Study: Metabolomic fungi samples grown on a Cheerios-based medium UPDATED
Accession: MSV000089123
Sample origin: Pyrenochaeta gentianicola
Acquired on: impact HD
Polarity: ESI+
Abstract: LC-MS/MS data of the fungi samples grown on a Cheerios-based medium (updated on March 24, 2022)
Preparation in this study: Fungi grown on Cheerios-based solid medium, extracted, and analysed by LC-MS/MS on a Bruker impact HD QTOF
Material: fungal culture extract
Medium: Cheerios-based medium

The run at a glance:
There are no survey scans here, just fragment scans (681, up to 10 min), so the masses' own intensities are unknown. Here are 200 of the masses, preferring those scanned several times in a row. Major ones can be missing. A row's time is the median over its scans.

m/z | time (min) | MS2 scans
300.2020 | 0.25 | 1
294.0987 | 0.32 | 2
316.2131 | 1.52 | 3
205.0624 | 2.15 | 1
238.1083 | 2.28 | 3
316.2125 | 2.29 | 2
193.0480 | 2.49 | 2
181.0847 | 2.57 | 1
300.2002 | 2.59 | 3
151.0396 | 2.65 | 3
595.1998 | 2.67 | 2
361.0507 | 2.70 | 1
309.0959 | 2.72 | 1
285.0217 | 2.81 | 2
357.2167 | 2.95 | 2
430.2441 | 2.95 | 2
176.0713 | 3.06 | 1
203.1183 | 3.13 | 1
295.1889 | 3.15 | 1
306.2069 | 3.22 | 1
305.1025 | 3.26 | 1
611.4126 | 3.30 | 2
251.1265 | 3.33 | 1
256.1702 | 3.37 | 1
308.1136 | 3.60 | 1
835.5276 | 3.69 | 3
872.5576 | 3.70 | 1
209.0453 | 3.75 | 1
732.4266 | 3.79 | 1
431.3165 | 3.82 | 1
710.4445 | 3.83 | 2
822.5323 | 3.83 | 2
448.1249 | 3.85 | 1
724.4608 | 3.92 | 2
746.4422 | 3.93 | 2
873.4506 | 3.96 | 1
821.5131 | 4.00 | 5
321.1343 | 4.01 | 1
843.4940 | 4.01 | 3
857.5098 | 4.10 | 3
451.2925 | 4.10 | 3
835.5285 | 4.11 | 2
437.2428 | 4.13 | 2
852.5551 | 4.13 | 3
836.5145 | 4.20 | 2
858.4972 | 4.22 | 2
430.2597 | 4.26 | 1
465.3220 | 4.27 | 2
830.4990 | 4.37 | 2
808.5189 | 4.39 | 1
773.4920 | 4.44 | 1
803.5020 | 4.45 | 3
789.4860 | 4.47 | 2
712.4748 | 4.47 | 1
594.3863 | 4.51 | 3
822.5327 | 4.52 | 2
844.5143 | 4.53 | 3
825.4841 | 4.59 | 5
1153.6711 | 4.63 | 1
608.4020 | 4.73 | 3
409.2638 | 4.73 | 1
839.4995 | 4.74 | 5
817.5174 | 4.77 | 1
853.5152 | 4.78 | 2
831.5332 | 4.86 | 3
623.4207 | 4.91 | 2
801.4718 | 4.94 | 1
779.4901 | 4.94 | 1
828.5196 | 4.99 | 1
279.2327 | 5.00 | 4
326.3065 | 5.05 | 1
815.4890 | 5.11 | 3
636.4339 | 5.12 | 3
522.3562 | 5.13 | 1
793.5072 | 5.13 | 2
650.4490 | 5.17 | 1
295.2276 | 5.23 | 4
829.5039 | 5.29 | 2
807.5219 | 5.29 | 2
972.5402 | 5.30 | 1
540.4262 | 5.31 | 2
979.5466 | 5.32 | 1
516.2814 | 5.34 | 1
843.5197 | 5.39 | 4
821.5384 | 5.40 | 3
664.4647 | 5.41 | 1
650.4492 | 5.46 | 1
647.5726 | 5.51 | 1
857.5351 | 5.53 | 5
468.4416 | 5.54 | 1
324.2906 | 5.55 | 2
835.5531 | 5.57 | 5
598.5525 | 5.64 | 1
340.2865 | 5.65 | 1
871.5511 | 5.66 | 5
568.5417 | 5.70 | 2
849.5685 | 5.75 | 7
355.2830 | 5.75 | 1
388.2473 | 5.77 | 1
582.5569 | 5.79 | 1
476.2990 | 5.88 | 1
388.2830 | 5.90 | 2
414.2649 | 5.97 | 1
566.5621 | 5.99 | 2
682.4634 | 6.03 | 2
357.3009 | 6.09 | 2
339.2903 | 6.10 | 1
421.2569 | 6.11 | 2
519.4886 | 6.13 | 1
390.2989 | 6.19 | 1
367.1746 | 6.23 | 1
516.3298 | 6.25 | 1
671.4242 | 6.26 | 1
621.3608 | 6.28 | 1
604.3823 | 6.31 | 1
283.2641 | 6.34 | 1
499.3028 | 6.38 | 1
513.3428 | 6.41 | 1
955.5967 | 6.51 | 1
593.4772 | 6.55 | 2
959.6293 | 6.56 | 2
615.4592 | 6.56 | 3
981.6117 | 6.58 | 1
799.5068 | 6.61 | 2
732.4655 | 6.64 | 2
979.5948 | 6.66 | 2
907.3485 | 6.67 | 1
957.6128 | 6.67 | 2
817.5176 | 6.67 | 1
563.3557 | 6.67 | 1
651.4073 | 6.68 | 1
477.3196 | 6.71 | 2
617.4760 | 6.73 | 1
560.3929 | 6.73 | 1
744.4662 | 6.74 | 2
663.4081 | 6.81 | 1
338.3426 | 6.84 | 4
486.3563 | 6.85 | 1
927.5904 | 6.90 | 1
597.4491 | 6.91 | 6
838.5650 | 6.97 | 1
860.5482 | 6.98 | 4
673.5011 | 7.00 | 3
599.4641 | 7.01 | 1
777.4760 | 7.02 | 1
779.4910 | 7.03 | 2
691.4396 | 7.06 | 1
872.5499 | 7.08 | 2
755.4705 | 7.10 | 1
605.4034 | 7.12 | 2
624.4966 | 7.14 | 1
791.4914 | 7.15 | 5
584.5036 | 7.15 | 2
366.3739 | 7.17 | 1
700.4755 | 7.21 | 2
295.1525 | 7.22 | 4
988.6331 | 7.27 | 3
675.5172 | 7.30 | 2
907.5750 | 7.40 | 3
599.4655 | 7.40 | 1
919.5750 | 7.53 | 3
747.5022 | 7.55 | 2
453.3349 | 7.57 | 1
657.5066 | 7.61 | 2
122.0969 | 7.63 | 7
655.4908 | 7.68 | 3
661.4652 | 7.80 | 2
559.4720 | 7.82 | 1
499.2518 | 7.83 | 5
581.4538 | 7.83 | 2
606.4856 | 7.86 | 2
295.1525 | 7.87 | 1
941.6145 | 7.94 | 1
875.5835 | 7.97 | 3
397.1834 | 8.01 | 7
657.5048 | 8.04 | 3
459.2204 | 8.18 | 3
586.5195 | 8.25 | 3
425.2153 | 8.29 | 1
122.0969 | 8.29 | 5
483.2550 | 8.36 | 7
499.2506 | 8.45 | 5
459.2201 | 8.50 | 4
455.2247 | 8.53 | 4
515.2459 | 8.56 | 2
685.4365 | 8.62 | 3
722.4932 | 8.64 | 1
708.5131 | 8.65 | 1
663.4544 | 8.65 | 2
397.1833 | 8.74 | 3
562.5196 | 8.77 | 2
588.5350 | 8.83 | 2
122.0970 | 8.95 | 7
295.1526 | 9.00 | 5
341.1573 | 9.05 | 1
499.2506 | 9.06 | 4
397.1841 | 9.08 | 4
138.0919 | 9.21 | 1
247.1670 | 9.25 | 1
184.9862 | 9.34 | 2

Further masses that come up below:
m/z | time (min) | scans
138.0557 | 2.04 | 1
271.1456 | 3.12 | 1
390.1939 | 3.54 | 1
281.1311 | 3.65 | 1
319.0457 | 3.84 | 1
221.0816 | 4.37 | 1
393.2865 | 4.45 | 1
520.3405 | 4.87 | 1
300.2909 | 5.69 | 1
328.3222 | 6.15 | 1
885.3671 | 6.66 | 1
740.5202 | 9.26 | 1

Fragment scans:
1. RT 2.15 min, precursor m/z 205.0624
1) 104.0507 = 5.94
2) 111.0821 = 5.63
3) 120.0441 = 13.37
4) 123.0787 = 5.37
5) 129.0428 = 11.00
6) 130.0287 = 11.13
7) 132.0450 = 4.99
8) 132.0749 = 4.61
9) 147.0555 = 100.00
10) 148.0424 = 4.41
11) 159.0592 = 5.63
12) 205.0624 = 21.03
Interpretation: Fragments: 147.0555 C8H7N2O+, 132.0450 C8H6NO+, 120.0441 C7H6NO+, 104.0507 C7H6N+. [M+H]+ of C10H8N2O3; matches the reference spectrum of O=C(O)Cn1cnc2ccccc2c1=O. (Organoheterocyclic compounds / Diazanaphthalenes)

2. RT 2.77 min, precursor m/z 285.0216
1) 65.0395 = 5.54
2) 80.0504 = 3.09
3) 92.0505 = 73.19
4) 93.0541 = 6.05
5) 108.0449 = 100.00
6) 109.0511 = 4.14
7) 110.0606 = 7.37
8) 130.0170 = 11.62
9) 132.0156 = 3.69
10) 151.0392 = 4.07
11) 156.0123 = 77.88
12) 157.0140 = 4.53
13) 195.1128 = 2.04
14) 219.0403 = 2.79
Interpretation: Fragment formulas: 156.0123 C6H6NO2S+, 130.0170 C4H5ClN3+, 110.0606 C6H8NO+, 108.0449 C6H6NO+, 92.0505 C6H6N+, 65.0395 C5H5+. [M+H]+ of Sulfachloropyridazine (C10H9ClN4O2S); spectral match. Nc1ccc(S(=O)(=O)Nc2ccc(Cl)nn2)cc1. (Benzene and substituted derivatives)

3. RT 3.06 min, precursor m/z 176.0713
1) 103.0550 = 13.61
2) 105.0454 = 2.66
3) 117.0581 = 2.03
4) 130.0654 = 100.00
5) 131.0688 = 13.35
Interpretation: Precursor loses CH2O2 to 130.0654. Assigned ions: 130.0654 C9H8N+, 103.0550 C8H7+. Likely Indole-3-acetic acid, O=C(O)Cc1c[nH]c2ccccc12 (C10H9NO2, [M+H]+). (p = 0.71). Class: Indoles and derivatives.
Ranked candidates for C10H9NO2 [M+H]+:
Indole-3-acetic acid, O=C(O)Cc1c[nH]c2ccccc12 71%
none of these 29%

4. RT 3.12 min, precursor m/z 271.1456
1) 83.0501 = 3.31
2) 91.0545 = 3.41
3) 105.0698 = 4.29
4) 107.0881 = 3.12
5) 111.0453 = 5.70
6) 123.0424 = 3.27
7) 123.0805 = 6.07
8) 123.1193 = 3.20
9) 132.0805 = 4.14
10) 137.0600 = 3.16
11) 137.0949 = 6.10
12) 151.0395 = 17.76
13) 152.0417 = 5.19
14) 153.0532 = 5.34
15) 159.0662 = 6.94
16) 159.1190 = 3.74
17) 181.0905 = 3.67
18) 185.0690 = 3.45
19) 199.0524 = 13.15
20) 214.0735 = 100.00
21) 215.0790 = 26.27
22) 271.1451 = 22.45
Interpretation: [M+H]+ of C16H18N2O2; best candidate, uncertain: Quinolactacin A, CCC(C)C1N=C(O)c2c1n(C)c1ccccc1c2=O. This scan alone may not settle the call. (p = 0.64).
Ranked candidates for C16H18N2O2 [M+H]+:
Quinolactacin A, CCC(C)C1N=C(O)c2c1n(C)c1ccccc1c2=O 64%
none of these 36%

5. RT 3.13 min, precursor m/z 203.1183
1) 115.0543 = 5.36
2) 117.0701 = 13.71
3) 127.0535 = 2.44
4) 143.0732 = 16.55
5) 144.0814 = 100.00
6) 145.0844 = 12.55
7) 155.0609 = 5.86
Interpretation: Assigned ions: 155.0609 C10H7N2+, 144.0814 C10H10N+, 117.0701 C9H9+, 115.0543 C9H7+. Neutral formula C12H14N2O ([M+H]+); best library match N-Acetyltryptamine, SMILES CC(=O)NCCc1c[nH]c2ccccc12. Class: Organoheterocyclic compounds > Indoles and derivatives.

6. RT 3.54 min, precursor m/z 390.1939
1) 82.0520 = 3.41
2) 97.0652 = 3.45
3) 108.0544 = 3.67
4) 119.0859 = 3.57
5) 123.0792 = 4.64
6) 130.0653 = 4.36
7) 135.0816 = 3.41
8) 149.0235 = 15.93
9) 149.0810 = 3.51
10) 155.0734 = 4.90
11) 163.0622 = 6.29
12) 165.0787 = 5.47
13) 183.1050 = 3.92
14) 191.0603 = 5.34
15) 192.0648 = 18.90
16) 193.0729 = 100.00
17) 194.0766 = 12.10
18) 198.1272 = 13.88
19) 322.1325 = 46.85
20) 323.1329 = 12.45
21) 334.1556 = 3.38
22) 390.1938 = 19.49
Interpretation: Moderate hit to Roquefortine C, C=CC(C)(C)C12CC3C(O)=NC(=Cc4cnc[nH]4)C(=O)N3C1Nc1ccccc12; C22H23N5O2 as [M+H]+. The formula is firmer than the structure. Compound class: Indoles and derivatives.

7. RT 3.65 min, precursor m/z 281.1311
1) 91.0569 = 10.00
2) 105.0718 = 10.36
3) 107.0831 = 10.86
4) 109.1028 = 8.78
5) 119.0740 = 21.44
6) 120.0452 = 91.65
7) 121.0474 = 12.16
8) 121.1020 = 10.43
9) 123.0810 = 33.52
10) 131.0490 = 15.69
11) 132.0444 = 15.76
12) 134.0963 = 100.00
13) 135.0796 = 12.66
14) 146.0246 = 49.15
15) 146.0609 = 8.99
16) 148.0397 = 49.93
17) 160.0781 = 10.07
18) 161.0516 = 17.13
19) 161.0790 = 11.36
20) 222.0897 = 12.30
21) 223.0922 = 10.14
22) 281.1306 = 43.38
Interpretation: Fragment formulas: 148.0397 C8H6NO2+, 134.0963 C9H12N+, 132.0444 C8H6NO+, 131.0490 C9H7O+, 123.0810 C8H11O+, 120.0452 C7H6NO+. Likely cyclopeptine, CN1C(=O)c2ccccc2NC(=O)C1Cc1ccccc1 (C17H16N2O2, [M+H]+). (p = 0.90). Class: Benzodiazepines.
Ranked candidates for C17H16N2O2 [M+H]+:
cyclopeptine, CN1C(=O)c2ccccc2NC(=O)C1Cc1ccccc1 90%
none of these 10%

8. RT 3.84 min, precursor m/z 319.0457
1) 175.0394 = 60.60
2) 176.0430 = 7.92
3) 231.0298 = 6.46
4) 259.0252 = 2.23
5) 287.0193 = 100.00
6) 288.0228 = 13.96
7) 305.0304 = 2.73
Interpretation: Precursor loses CH4O to 287.0193. [M+H]+ of C15H10O8; best candidate, uncertain: Lateropyrone, COC(=O)c1oc(=O)c2c(O)c3c(=O)cc(C)oc3cc2c1O. (p = 0.61). Class: Benzopyrans.
Ranked candidates for C15H10O8 [M+H]+:
Lateropyrone, COC(=O)c1oc(=O)c2c(O)c3c(=O)cc(C)oc3cc2c1O 61%
COC(=O)c1c(C)c2c(=O)cc(O)c3c(O)oc(O)c(c1=O)c32 25%
none of these 14%

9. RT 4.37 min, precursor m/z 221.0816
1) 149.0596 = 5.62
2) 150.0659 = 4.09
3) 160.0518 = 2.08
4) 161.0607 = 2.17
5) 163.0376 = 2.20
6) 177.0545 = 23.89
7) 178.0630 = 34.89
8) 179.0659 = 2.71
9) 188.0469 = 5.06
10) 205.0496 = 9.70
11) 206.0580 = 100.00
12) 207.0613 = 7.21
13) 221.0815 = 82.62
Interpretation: Fragment formulas: 205.0496 C11H9O4+, 177.0545 C10H9O3+. [M+H]+ of C12H12O4. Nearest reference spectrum Eugenitin, c1(=O)cc(C)oc2cc(OC)c(C)c(O)c12; the fit is partial, so an isomer is as likely. (Organoheterocyclic compounds / Benzopyrans)

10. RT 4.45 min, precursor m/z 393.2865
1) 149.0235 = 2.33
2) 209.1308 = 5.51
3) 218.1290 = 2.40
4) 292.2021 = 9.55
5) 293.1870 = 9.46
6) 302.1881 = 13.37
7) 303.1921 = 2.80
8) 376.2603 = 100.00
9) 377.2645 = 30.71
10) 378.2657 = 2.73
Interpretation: Precursor loses NH3 to 376.2603. [M+NH4]+ of C21H33N3O3; best candidate, uncertain: CC(C)(C)C(=O)Nc1cc(NC(=O)C(C)(C)C)cc(NC(=O)C(C)(C)C)c1. (p = 0.67). Class: Benzene and substituted derivatives.
Ranked candidates for C21H33N3O3 [M+NH4]+:
CC(C)(C)C(=O)Nc1cc(NC(=O)C(C)(C)C)cc(NC(=O)C(C)(C)C)c1 67%
N-[3,5-bis(2-methylbutanoylamino)phenyl]-2-methylbutanamide, CCC(C)C(=O)Nc1cc(NC(=O)C(C)CC)cc(NC(=O)C(C)CC)c1 5%
none of these 28%

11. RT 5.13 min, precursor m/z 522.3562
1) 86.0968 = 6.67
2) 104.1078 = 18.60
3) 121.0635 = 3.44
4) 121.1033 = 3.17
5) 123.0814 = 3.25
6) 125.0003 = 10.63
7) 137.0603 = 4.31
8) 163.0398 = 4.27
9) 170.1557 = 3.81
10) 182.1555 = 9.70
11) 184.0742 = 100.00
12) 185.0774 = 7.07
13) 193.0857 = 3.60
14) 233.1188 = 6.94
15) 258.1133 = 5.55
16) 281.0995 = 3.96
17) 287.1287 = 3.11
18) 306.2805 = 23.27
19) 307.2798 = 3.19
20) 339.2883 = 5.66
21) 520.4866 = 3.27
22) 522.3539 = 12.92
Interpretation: Peaks explained: 306.2805 C20H36NO+, 184.0742 C5H15NO4P+, 104.1078 C5H14NO+. [M+H]+ of LPC 18:1, C26H52NO7P (rule-based lipid annotation).

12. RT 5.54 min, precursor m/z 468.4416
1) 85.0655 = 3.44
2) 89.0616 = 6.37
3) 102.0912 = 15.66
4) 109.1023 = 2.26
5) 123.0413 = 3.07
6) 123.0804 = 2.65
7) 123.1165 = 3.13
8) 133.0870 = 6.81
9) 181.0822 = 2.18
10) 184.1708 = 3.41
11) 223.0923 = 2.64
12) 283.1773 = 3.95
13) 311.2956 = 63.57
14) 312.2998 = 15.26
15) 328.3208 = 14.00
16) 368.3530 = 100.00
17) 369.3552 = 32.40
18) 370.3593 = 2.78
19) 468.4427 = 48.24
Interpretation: Tentatively CCCCCCCCCCCCCCCCCC(=O)OCCN1C(C)(C)CC(O)CC1(C)C or a related isomer (C29H57NO3, [M+H]+). (p = 0.61) Class: Fatty Acyls.

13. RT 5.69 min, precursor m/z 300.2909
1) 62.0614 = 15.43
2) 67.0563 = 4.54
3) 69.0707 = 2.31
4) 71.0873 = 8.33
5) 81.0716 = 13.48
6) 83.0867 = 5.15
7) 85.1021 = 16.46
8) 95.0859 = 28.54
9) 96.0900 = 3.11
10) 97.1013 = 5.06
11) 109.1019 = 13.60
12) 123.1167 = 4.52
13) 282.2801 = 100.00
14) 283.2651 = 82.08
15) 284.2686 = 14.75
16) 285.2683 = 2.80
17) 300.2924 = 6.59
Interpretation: Level 3: C18H37NO2 | [M+H]+ | Palmitoylethanolamide or isomer | CCCCCCCCCCCCCCCC(=O)NCCO Lipid shorthand: NAE 16:0. The spectrum does not place double bonds or branches. Class: Carboximidic acids and derivatives.

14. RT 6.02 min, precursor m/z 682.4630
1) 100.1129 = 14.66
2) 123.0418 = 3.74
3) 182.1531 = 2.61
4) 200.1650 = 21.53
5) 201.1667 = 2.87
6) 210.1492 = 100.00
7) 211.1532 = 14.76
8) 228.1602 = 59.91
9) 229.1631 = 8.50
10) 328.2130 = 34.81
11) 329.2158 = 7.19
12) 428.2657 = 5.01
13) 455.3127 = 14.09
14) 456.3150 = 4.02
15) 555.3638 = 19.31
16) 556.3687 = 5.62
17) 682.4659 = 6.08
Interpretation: [M+H]+, C36H63N3O9, CCC(C)C1C(=O)OC(C(C)C)C(=O)N(C)C(C(C)CC)C(=O)OC(C(C)C)C(=O)N(C)C(C(C)CC)C(=O)OC(C(C)C)C(=O)N1C, Enniatin A [level 2] Isomers are not excluded. Compound class: Peptidomimetics.

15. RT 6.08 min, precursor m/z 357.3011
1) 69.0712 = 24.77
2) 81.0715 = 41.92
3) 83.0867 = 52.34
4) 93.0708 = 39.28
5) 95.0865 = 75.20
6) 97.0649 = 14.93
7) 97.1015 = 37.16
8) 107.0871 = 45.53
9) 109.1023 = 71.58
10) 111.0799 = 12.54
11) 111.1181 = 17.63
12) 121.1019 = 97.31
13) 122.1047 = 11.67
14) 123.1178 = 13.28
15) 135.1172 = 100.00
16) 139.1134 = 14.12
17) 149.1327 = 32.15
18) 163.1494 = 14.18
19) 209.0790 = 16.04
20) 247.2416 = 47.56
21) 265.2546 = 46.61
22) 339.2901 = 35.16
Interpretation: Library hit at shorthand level: MG 18:1 | C21H40O4 | [M+H]+. The chain is known only by its carbons and double bonds. Belongs to monoacylglycerol.

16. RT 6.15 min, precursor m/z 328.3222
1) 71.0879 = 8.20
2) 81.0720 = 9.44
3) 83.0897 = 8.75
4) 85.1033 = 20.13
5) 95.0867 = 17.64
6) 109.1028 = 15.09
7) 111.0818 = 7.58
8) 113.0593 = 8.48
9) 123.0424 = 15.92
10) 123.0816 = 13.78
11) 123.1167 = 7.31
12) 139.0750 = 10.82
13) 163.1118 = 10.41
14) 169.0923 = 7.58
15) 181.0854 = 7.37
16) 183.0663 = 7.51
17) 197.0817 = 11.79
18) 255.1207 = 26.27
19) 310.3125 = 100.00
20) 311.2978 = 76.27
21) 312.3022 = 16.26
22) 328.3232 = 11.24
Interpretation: Precursor loses H2O to 310.3125. Tentatively NAE 18:0, CCCCCCCCCCCCCCCCCC(=O)NCCO or a related isomer (C20H41NO2, [M+H]+).

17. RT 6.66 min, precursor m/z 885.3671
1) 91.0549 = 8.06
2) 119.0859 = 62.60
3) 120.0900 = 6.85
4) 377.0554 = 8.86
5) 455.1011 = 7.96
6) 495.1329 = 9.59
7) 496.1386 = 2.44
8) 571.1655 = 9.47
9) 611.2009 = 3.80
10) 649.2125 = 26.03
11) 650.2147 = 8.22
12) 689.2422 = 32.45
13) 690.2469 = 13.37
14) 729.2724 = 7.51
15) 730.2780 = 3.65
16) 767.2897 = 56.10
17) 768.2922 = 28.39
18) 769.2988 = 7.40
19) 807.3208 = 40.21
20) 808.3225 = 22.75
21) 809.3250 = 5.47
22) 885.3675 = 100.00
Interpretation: Precursor loses C6H6 to 807.3208. [M+H]+ of C53H58O8P2; best candidate, uncertain: CC(C)(c1ccccc1)c1ccc(OP2(=O)OCC3(CO2)COP(=O)(Oc2ccc(C(C)(C)c4ccccc4)cc2C(C)(C)c2ccccc2)OC3)c(C(C)(C)c2ccccc2)c1. (p = 0.55).
Ranked candidates for C53H58O8P2 [M+H]+:
CC(C)(c1ccccc1)c1ccc(OP2(=O)OCC3(CO2)COP(=O)(Oc2ccc(C(C)(C)c4ccccc4)cc2C(C)(C)c2ccccc2)OC3)c(C(C)(C)c2ccccc2)c1 55%
none of these 45%

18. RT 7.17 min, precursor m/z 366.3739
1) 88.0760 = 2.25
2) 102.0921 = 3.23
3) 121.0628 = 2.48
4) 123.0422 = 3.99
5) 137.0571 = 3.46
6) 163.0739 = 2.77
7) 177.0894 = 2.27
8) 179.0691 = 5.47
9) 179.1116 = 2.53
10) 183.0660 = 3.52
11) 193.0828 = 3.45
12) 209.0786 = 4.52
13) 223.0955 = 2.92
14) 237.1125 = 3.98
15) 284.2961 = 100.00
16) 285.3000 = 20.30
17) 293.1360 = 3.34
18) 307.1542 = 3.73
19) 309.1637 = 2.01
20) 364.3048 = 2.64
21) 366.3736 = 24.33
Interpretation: Tentatively N-cyclohexyloctadecanamide, CCCCCCCCCCCCCCCCCC(=O)NC1CCCCC1 or a related isomer (C24H47NO, [M+H]+). This scan alone may not settle the call. (p = 0.68)

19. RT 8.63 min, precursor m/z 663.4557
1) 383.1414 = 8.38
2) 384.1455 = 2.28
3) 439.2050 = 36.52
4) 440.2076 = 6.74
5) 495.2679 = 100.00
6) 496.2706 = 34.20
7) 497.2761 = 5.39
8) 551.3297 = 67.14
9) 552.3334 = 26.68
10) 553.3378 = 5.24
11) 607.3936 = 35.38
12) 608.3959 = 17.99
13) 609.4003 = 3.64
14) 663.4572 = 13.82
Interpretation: Assigned product ions: 607.3936 C38H56O4P+, 551.3297 C34H48O4P+, 495.2679 C30H40O4P+, 439.2050 C26H32O4P+, 383.1414 C22H24O4P+. Neutral formula C42H63O4P ([M+H]+); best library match Tris(2,4-di-tert-butylphenyl)phosphate, SMILES CC(C)(C)c1ccc(OP(=O)(Oc2ccc(C(C)(C)C)cc2C(C)(C)C)Oc2ccc(C(C)(C)C)cc2C(C)(C)C)c(C(C)(C)C)c1. Isomers are not excluded. Belongs to Organic phosphoric acids and derivatives.

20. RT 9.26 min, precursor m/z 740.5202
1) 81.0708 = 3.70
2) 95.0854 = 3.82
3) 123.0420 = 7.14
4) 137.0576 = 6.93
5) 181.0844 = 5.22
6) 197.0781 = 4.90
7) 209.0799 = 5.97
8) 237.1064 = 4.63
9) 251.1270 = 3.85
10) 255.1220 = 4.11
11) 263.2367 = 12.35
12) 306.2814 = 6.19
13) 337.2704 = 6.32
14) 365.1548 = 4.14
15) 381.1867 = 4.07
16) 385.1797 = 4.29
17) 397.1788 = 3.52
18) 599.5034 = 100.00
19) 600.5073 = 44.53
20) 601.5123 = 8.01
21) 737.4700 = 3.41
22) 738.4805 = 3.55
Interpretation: Fragments: 599.5034 C39H67O4+, 306.2814 C20H36NO+, 263.2367 C18H31O+. phosphatidylethanolamine; PE 36:4; C41H74NO8P; [M+H]+. Only the total of carbons and double bonds is known.

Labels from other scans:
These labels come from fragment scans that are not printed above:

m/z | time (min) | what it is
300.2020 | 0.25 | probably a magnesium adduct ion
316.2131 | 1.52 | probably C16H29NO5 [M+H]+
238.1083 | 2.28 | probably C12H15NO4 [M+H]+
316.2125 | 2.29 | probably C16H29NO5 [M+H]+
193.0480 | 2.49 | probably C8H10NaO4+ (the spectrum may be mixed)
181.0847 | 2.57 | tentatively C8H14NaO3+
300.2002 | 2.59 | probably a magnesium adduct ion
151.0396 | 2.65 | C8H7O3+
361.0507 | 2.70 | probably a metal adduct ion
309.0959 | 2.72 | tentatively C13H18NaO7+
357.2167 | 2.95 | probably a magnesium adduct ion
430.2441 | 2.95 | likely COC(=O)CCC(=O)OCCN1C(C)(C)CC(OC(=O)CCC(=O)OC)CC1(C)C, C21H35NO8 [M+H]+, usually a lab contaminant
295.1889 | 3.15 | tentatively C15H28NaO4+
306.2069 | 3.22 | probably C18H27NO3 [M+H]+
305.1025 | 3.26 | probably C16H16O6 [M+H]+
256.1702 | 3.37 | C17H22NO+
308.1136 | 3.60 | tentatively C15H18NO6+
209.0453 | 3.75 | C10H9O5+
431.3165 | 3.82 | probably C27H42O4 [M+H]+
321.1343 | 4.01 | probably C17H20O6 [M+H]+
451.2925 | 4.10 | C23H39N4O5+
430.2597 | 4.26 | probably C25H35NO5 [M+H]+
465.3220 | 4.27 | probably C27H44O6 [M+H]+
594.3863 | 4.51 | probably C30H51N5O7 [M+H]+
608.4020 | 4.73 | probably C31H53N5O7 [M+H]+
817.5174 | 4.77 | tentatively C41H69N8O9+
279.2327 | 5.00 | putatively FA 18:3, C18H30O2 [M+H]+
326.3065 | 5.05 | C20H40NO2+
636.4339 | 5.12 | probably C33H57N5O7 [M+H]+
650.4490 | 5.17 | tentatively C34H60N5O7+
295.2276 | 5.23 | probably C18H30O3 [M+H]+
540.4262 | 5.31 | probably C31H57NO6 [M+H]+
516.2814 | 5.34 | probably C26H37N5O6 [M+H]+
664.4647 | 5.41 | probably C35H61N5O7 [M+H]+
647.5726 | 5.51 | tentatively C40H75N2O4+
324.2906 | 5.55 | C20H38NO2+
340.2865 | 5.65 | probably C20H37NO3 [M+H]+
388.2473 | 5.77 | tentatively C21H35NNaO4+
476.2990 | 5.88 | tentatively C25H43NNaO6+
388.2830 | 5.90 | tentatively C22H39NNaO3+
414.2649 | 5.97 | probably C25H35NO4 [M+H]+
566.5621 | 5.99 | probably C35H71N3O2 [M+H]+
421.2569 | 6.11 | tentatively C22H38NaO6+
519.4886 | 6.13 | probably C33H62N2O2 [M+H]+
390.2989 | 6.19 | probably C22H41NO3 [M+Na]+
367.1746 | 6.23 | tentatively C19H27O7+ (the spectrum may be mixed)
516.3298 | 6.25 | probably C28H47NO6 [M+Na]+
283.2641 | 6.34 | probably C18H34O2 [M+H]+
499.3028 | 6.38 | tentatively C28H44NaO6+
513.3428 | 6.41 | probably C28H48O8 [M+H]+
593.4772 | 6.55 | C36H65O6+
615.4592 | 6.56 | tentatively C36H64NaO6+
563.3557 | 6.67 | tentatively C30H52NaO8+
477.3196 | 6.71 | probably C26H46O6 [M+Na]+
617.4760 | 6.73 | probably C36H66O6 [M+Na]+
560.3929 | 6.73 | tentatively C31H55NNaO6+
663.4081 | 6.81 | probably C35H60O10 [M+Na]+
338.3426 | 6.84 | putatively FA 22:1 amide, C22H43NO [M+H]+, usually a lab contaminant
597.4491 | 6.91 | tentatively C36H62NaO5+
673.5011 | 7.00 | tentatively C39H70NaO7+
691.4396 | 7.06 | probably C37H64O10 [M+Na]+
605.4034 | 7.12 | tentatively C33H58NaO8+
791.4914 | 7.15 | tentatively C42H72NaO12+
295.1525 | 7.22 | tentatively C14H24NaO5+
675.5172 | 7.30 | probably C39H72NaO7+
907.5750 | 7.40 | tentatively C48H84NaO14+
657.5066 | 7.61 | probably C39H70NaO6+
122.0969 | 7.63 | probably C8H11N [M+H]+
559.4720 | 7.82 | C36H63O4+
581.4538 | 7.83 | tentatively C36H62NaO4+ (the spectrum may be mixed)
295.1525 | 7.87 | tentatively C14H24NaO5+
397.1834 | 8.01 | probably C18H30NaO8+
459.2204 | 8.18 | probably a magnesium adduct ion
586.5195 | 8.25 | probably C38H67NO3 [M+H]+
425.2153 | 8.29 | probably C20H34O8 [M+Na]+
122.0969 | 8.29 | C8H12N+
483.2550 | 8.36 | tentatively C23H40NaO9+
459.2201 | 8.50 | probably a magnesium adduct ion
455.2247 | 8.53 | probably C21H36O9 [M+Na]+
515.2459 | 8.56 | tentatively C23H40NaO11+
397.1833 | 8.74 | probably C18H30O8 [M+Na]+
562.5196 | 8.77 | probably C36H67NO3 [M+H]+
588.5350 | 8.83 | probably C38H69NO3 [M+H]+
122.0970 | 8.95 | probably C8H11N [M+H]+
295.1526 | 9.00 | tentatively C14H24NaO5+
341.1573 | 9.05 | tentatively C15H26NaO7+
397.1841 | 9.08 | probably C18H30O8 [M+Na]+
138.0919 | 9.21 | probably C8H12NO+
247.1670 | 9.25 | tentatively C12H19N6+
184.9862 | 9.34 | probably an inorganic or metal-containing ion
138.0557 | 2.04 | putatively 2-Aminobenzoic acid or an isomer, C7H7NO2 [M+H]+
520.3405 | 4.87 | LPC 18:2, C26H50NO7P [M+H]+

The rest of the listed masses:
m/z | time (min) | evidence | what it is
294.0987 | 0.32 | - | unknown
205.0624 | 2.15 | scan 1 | putatively O=C(O)Cn1cnc2ccccc2c1=O, C10H8N2O3 [M+H]+
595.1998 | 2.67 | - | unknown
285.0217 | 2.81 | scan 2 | putatively Sulfachloropyridazine, C10H9ClN4O2S [M+H]+, often an added standard
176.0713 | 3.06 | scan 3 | likely Indole-3-acetic acid, C10H9NO2 [M+H]+
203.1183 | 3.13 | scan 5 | putatively N-Acetyltryptamine, C12H14N2O [M+H]+
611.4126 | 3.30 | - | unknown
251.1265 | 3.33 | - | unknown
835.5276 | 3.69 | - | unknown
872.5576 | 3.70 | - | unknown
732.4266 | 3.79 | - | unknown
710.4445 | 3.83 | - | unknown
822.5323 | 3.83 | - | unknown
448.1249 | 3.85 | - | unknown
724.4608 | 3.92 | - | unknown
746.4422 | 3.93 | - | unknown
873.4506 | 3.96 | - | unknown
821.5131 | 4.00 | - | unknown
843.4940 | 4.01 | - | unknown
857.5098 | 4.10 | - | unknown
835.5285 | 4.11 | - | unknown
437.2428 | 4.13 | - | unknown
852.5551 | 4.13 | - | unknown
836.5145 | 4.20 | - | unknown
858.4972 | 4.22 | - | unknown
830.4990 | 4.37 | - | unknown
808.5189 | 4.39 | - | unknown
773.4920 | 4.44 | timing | probably [2M+Na]+ of the molecule that gives 393.2865 (C21H33N3O3), usually a lab contaminant
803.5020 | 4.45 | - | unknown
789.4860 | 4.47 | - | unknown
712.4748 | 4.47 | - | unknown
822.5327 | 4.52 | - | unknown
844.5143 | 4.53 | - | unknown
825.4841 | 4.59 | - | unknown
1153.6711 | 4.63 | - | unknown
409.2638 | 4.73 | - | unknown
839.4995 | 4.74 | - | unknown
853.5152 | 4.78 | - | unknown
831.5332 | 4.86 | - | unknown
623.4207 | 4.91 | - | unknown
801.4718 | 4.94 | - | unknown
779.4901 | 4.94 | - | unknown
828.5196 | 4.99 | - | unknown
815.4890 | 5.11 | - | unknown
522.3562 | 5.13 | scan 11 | LPC 18:1, C26H52NO7P [M+H]+
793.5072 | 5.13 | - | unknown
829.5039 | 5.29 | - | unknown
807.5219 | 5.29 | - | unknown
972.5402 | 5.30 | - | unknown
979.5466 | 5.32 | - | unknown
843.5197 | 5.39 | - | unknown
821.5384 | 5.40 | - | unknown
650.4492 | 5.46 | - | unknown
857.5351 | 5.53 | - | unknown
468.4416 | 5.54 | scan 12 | tentatively CCCCCCCCCCCCCCCCCC(=O)OCCN1C(C)(C)CC(O)CC1(C)C or an isomer, C29H57NO3 [M+H]+, usually a lab contaminant
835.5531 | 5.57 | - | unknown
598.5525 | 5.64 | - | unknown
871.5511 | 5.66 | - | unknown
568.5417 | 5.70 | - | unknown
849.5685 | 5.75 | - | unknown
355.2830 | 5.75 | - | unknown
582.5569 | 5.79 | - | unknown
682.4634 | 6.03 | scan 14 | putatively Enniatin A or an isomer, C36H63N3O9 [M+H]+
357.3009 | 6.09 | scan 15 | putatively MG 18:1, C21H40O4 [M+H]+
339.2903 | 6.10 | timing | probably [M+H-H2O]+ of the molecule that gives 357.3009 (putatively MG 18:1)
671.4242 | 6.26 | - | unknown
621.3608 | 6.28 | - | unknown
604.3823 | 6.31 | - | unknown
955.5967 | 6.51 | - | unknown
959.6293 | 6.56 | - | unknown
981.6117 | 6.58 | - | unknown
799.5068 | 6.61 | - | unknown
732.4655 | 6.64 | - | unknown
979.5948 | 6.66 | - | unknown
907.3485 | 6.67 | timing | probably [M+Na]+ of the molecule that gives 885.3671 (C53H58O8P2), usually a lab contaminant
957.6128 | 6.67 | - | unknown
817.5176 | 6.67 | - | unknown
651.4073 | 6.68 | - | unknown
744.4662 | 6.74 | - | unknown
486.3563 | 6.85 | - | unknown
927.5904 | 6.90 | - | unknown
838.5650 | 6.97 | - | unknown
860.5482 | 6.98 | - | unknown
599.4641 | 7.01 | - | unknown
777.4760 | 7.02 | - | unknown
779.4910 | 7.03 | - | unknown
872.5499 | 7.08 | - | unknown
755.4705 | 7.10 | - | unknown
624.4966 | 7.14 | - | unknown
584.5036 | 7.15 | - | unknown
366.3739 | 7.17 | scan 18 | tentatively N-cyclohexyloctadecanamide or an isomer, C24H47NO [M+H]+, usually a lab contaminant
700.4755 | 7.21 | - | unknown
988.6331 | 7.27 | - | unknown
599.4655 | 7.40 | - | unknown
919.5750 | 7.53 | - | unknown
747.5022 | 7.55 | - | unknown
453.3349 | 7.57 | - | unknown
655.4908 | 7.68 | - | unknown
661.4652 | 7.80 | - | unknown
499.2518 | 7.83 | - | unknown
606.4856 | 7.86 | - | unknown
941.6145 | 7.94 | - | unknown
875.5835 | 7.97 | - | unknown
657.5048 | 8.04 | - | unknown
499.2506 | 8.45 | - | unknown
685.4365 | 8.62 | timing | probably [M+Na]+ of the molecule that gives 663.4544 (putatively Tris(2,4-di-tert-butylphenyl)phosphate), usually a lab contaminant
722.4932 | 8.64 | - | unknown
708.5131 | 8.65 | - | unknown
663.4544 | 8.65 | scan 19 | putatively Tris(2,4-di-tert-butylphenyl)phosphate, C42H63O4P [M+H]+, usually a lab contaminant
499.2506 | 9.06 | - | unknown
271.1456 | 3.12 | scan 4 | tentatively Quinolactacin A, C16H18N2O2 [M+H]+
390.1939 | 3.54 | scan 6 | tentatively Roquefortine C or an isomer, C22H23N5O2 [M+H]+
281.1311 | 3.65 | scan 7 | likely cyclopeptine, C17H16N2O2 [M+H]+
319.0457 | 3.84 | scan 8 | tentatively Lateropyrone, C15H10O8 [M+H]+
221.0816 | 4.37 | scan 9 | tentatively Eugenitin or an isomer, C12H12O4 [M+H]+
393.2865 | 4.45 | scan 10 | tentatively CC(C)(C)C(=O)Nc1cc(NC(=O)C(C)(C)C)cc(NC(=O)C(C)(C)C)c1, C21H33N3O3 [M+NH4]+, usually a lab contaminant
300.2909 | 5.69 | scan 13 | tentatively Palmitoylethanolamide or an isomer, C18H37NO2 [M+H]+
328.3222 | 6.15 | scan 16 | tentatively NAE 18:0 or an isomer, C20H41NO2 [M+H]+
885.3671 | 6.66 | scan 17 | tentatively CC(C)(c1ccccc1)c1ccc(OP2(=O)OCC3(CO2)COP(=O)(Oc2ccc(C(C)(C)c4ccccc4)cc2C(C)(C)c2ccccc2)OC3)c(C(C)(C)c2ccccc2)c1, C53H58O8P2 [M+H]+, usually a lab contaminant
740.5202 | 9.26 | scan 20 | PE 36:4, C41H74NO8P [M+H]+

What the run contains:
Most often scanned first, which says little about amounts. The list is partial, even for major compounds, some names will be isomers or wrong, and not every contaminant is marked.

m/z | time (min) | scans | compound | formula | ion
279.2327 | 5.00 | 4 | putatively FA 18:3 | C18H30O2 | [M+H]+
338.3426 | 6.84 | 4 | putatively FA 22:1 amide, usually a lab contaminant | C22H43NO | [M+H]+
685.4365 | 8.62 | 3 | putatively Tris(2,4-di-tert-butylphenyl)phosphate, usually a lab contaminant | C42H63O4P | probably [M+Na]+
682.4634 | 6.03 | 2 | putatively Enniatin A or an isomer | C36H63N3O9 | [M+H]+
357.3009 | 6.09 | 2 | putatively MG 18:1 | C21H40O4 | [M+H]+
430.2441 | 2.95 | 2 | likely COC(=O)CCC(=O)OCCN1C(C)(C)CC(OC(=O)CCC(=O)OC)CC1(C)C, usually a lab contaminant | C21H35NO8 | [M+H]+
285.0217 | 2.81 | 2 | putatively Sulfachloropyridazine, often an added standard | C10H9ClN4O2S | [M+H]+
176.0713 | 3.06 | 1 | likely Indole-3-acetic acid | C10H9NO2 | [M+H]+
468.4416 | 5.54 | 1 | tentatively CCCCCCCCCCCCCCCCCC(=O)OCCN1C(C)(C)CC(O)CC1(C)C or an isomer, usually a lab contaminant | C29H57NO3 | [M+H]+
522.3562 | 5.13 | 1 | LPC 18:1 | C26H52NO7P | [M+H]+
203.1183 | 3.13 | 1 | putatively N-Acetyltryptamine | C12H14N2O | [M+H]+
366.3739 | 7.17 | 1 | tentatively N-cyclohexyloctadecanamide or an isomer, usually a lab contaminant | C24H47NO | [M+H]+
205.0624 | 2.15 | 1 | putatively O=C(O)Cn1cnc2ccccc2c1=O | C10H8N2O3 | [M+H]+
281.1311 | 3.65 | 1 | likely cyclopeptine | C17H16N2O2 | [M+H]+
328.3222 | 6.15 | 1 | tentatively NAE 18:0 or an isomer | C20H41NO2 | [M+H]+
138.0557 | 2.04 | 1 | putatively 2-Aminobenzoic acid or an isomer | C7H7NO2 | [M+H]+
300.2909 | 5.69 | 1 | tentatively Palmitoylethanolamide or an isomer | C18H37NO2 | [M+H]+
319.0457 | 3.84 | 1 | tentatively Lateropyrone | C15H10O8 | [M+H]+
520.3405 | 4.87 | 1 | LPC 18:2 | C26H50NO7P | [M+H]+
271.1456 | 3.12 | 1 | tentatively Quinolactacin A | C16H18N2O2 | [M+H]+
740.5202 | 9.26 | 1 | PE 36:4 | C41H74NO8P | [M+H]+
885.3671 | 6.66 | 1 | tentatively CC(C)(c1ccccc1)c1ccc(OP2(=O)OCC3(CO2)COP(=O)(Oc2ccc(C(C)(C)c4ccccc4)cc2C(C)(C)c2ccccc2)OC3)c(C(C)(C)c2ccccc2)c1, usually a lab contaminant | C53H58O8P2 | [M+H]+
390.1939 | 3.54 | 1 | tentatively Roquefortine C or an isomer | C22H23N5O2 | [M+H]+
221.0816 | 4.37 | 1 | tentatively Eugenitin or an isomer | C12H12O4 | [M+H]+
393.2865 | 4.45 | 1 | tentatively CC(C)(C)C(=O)Nc1cc(NC(=O)C(C)(C)C)cc(NC(=O)C(C)(C)C)c1, usually a lab contaminant | C21H33N3O3 | [M+NH4]+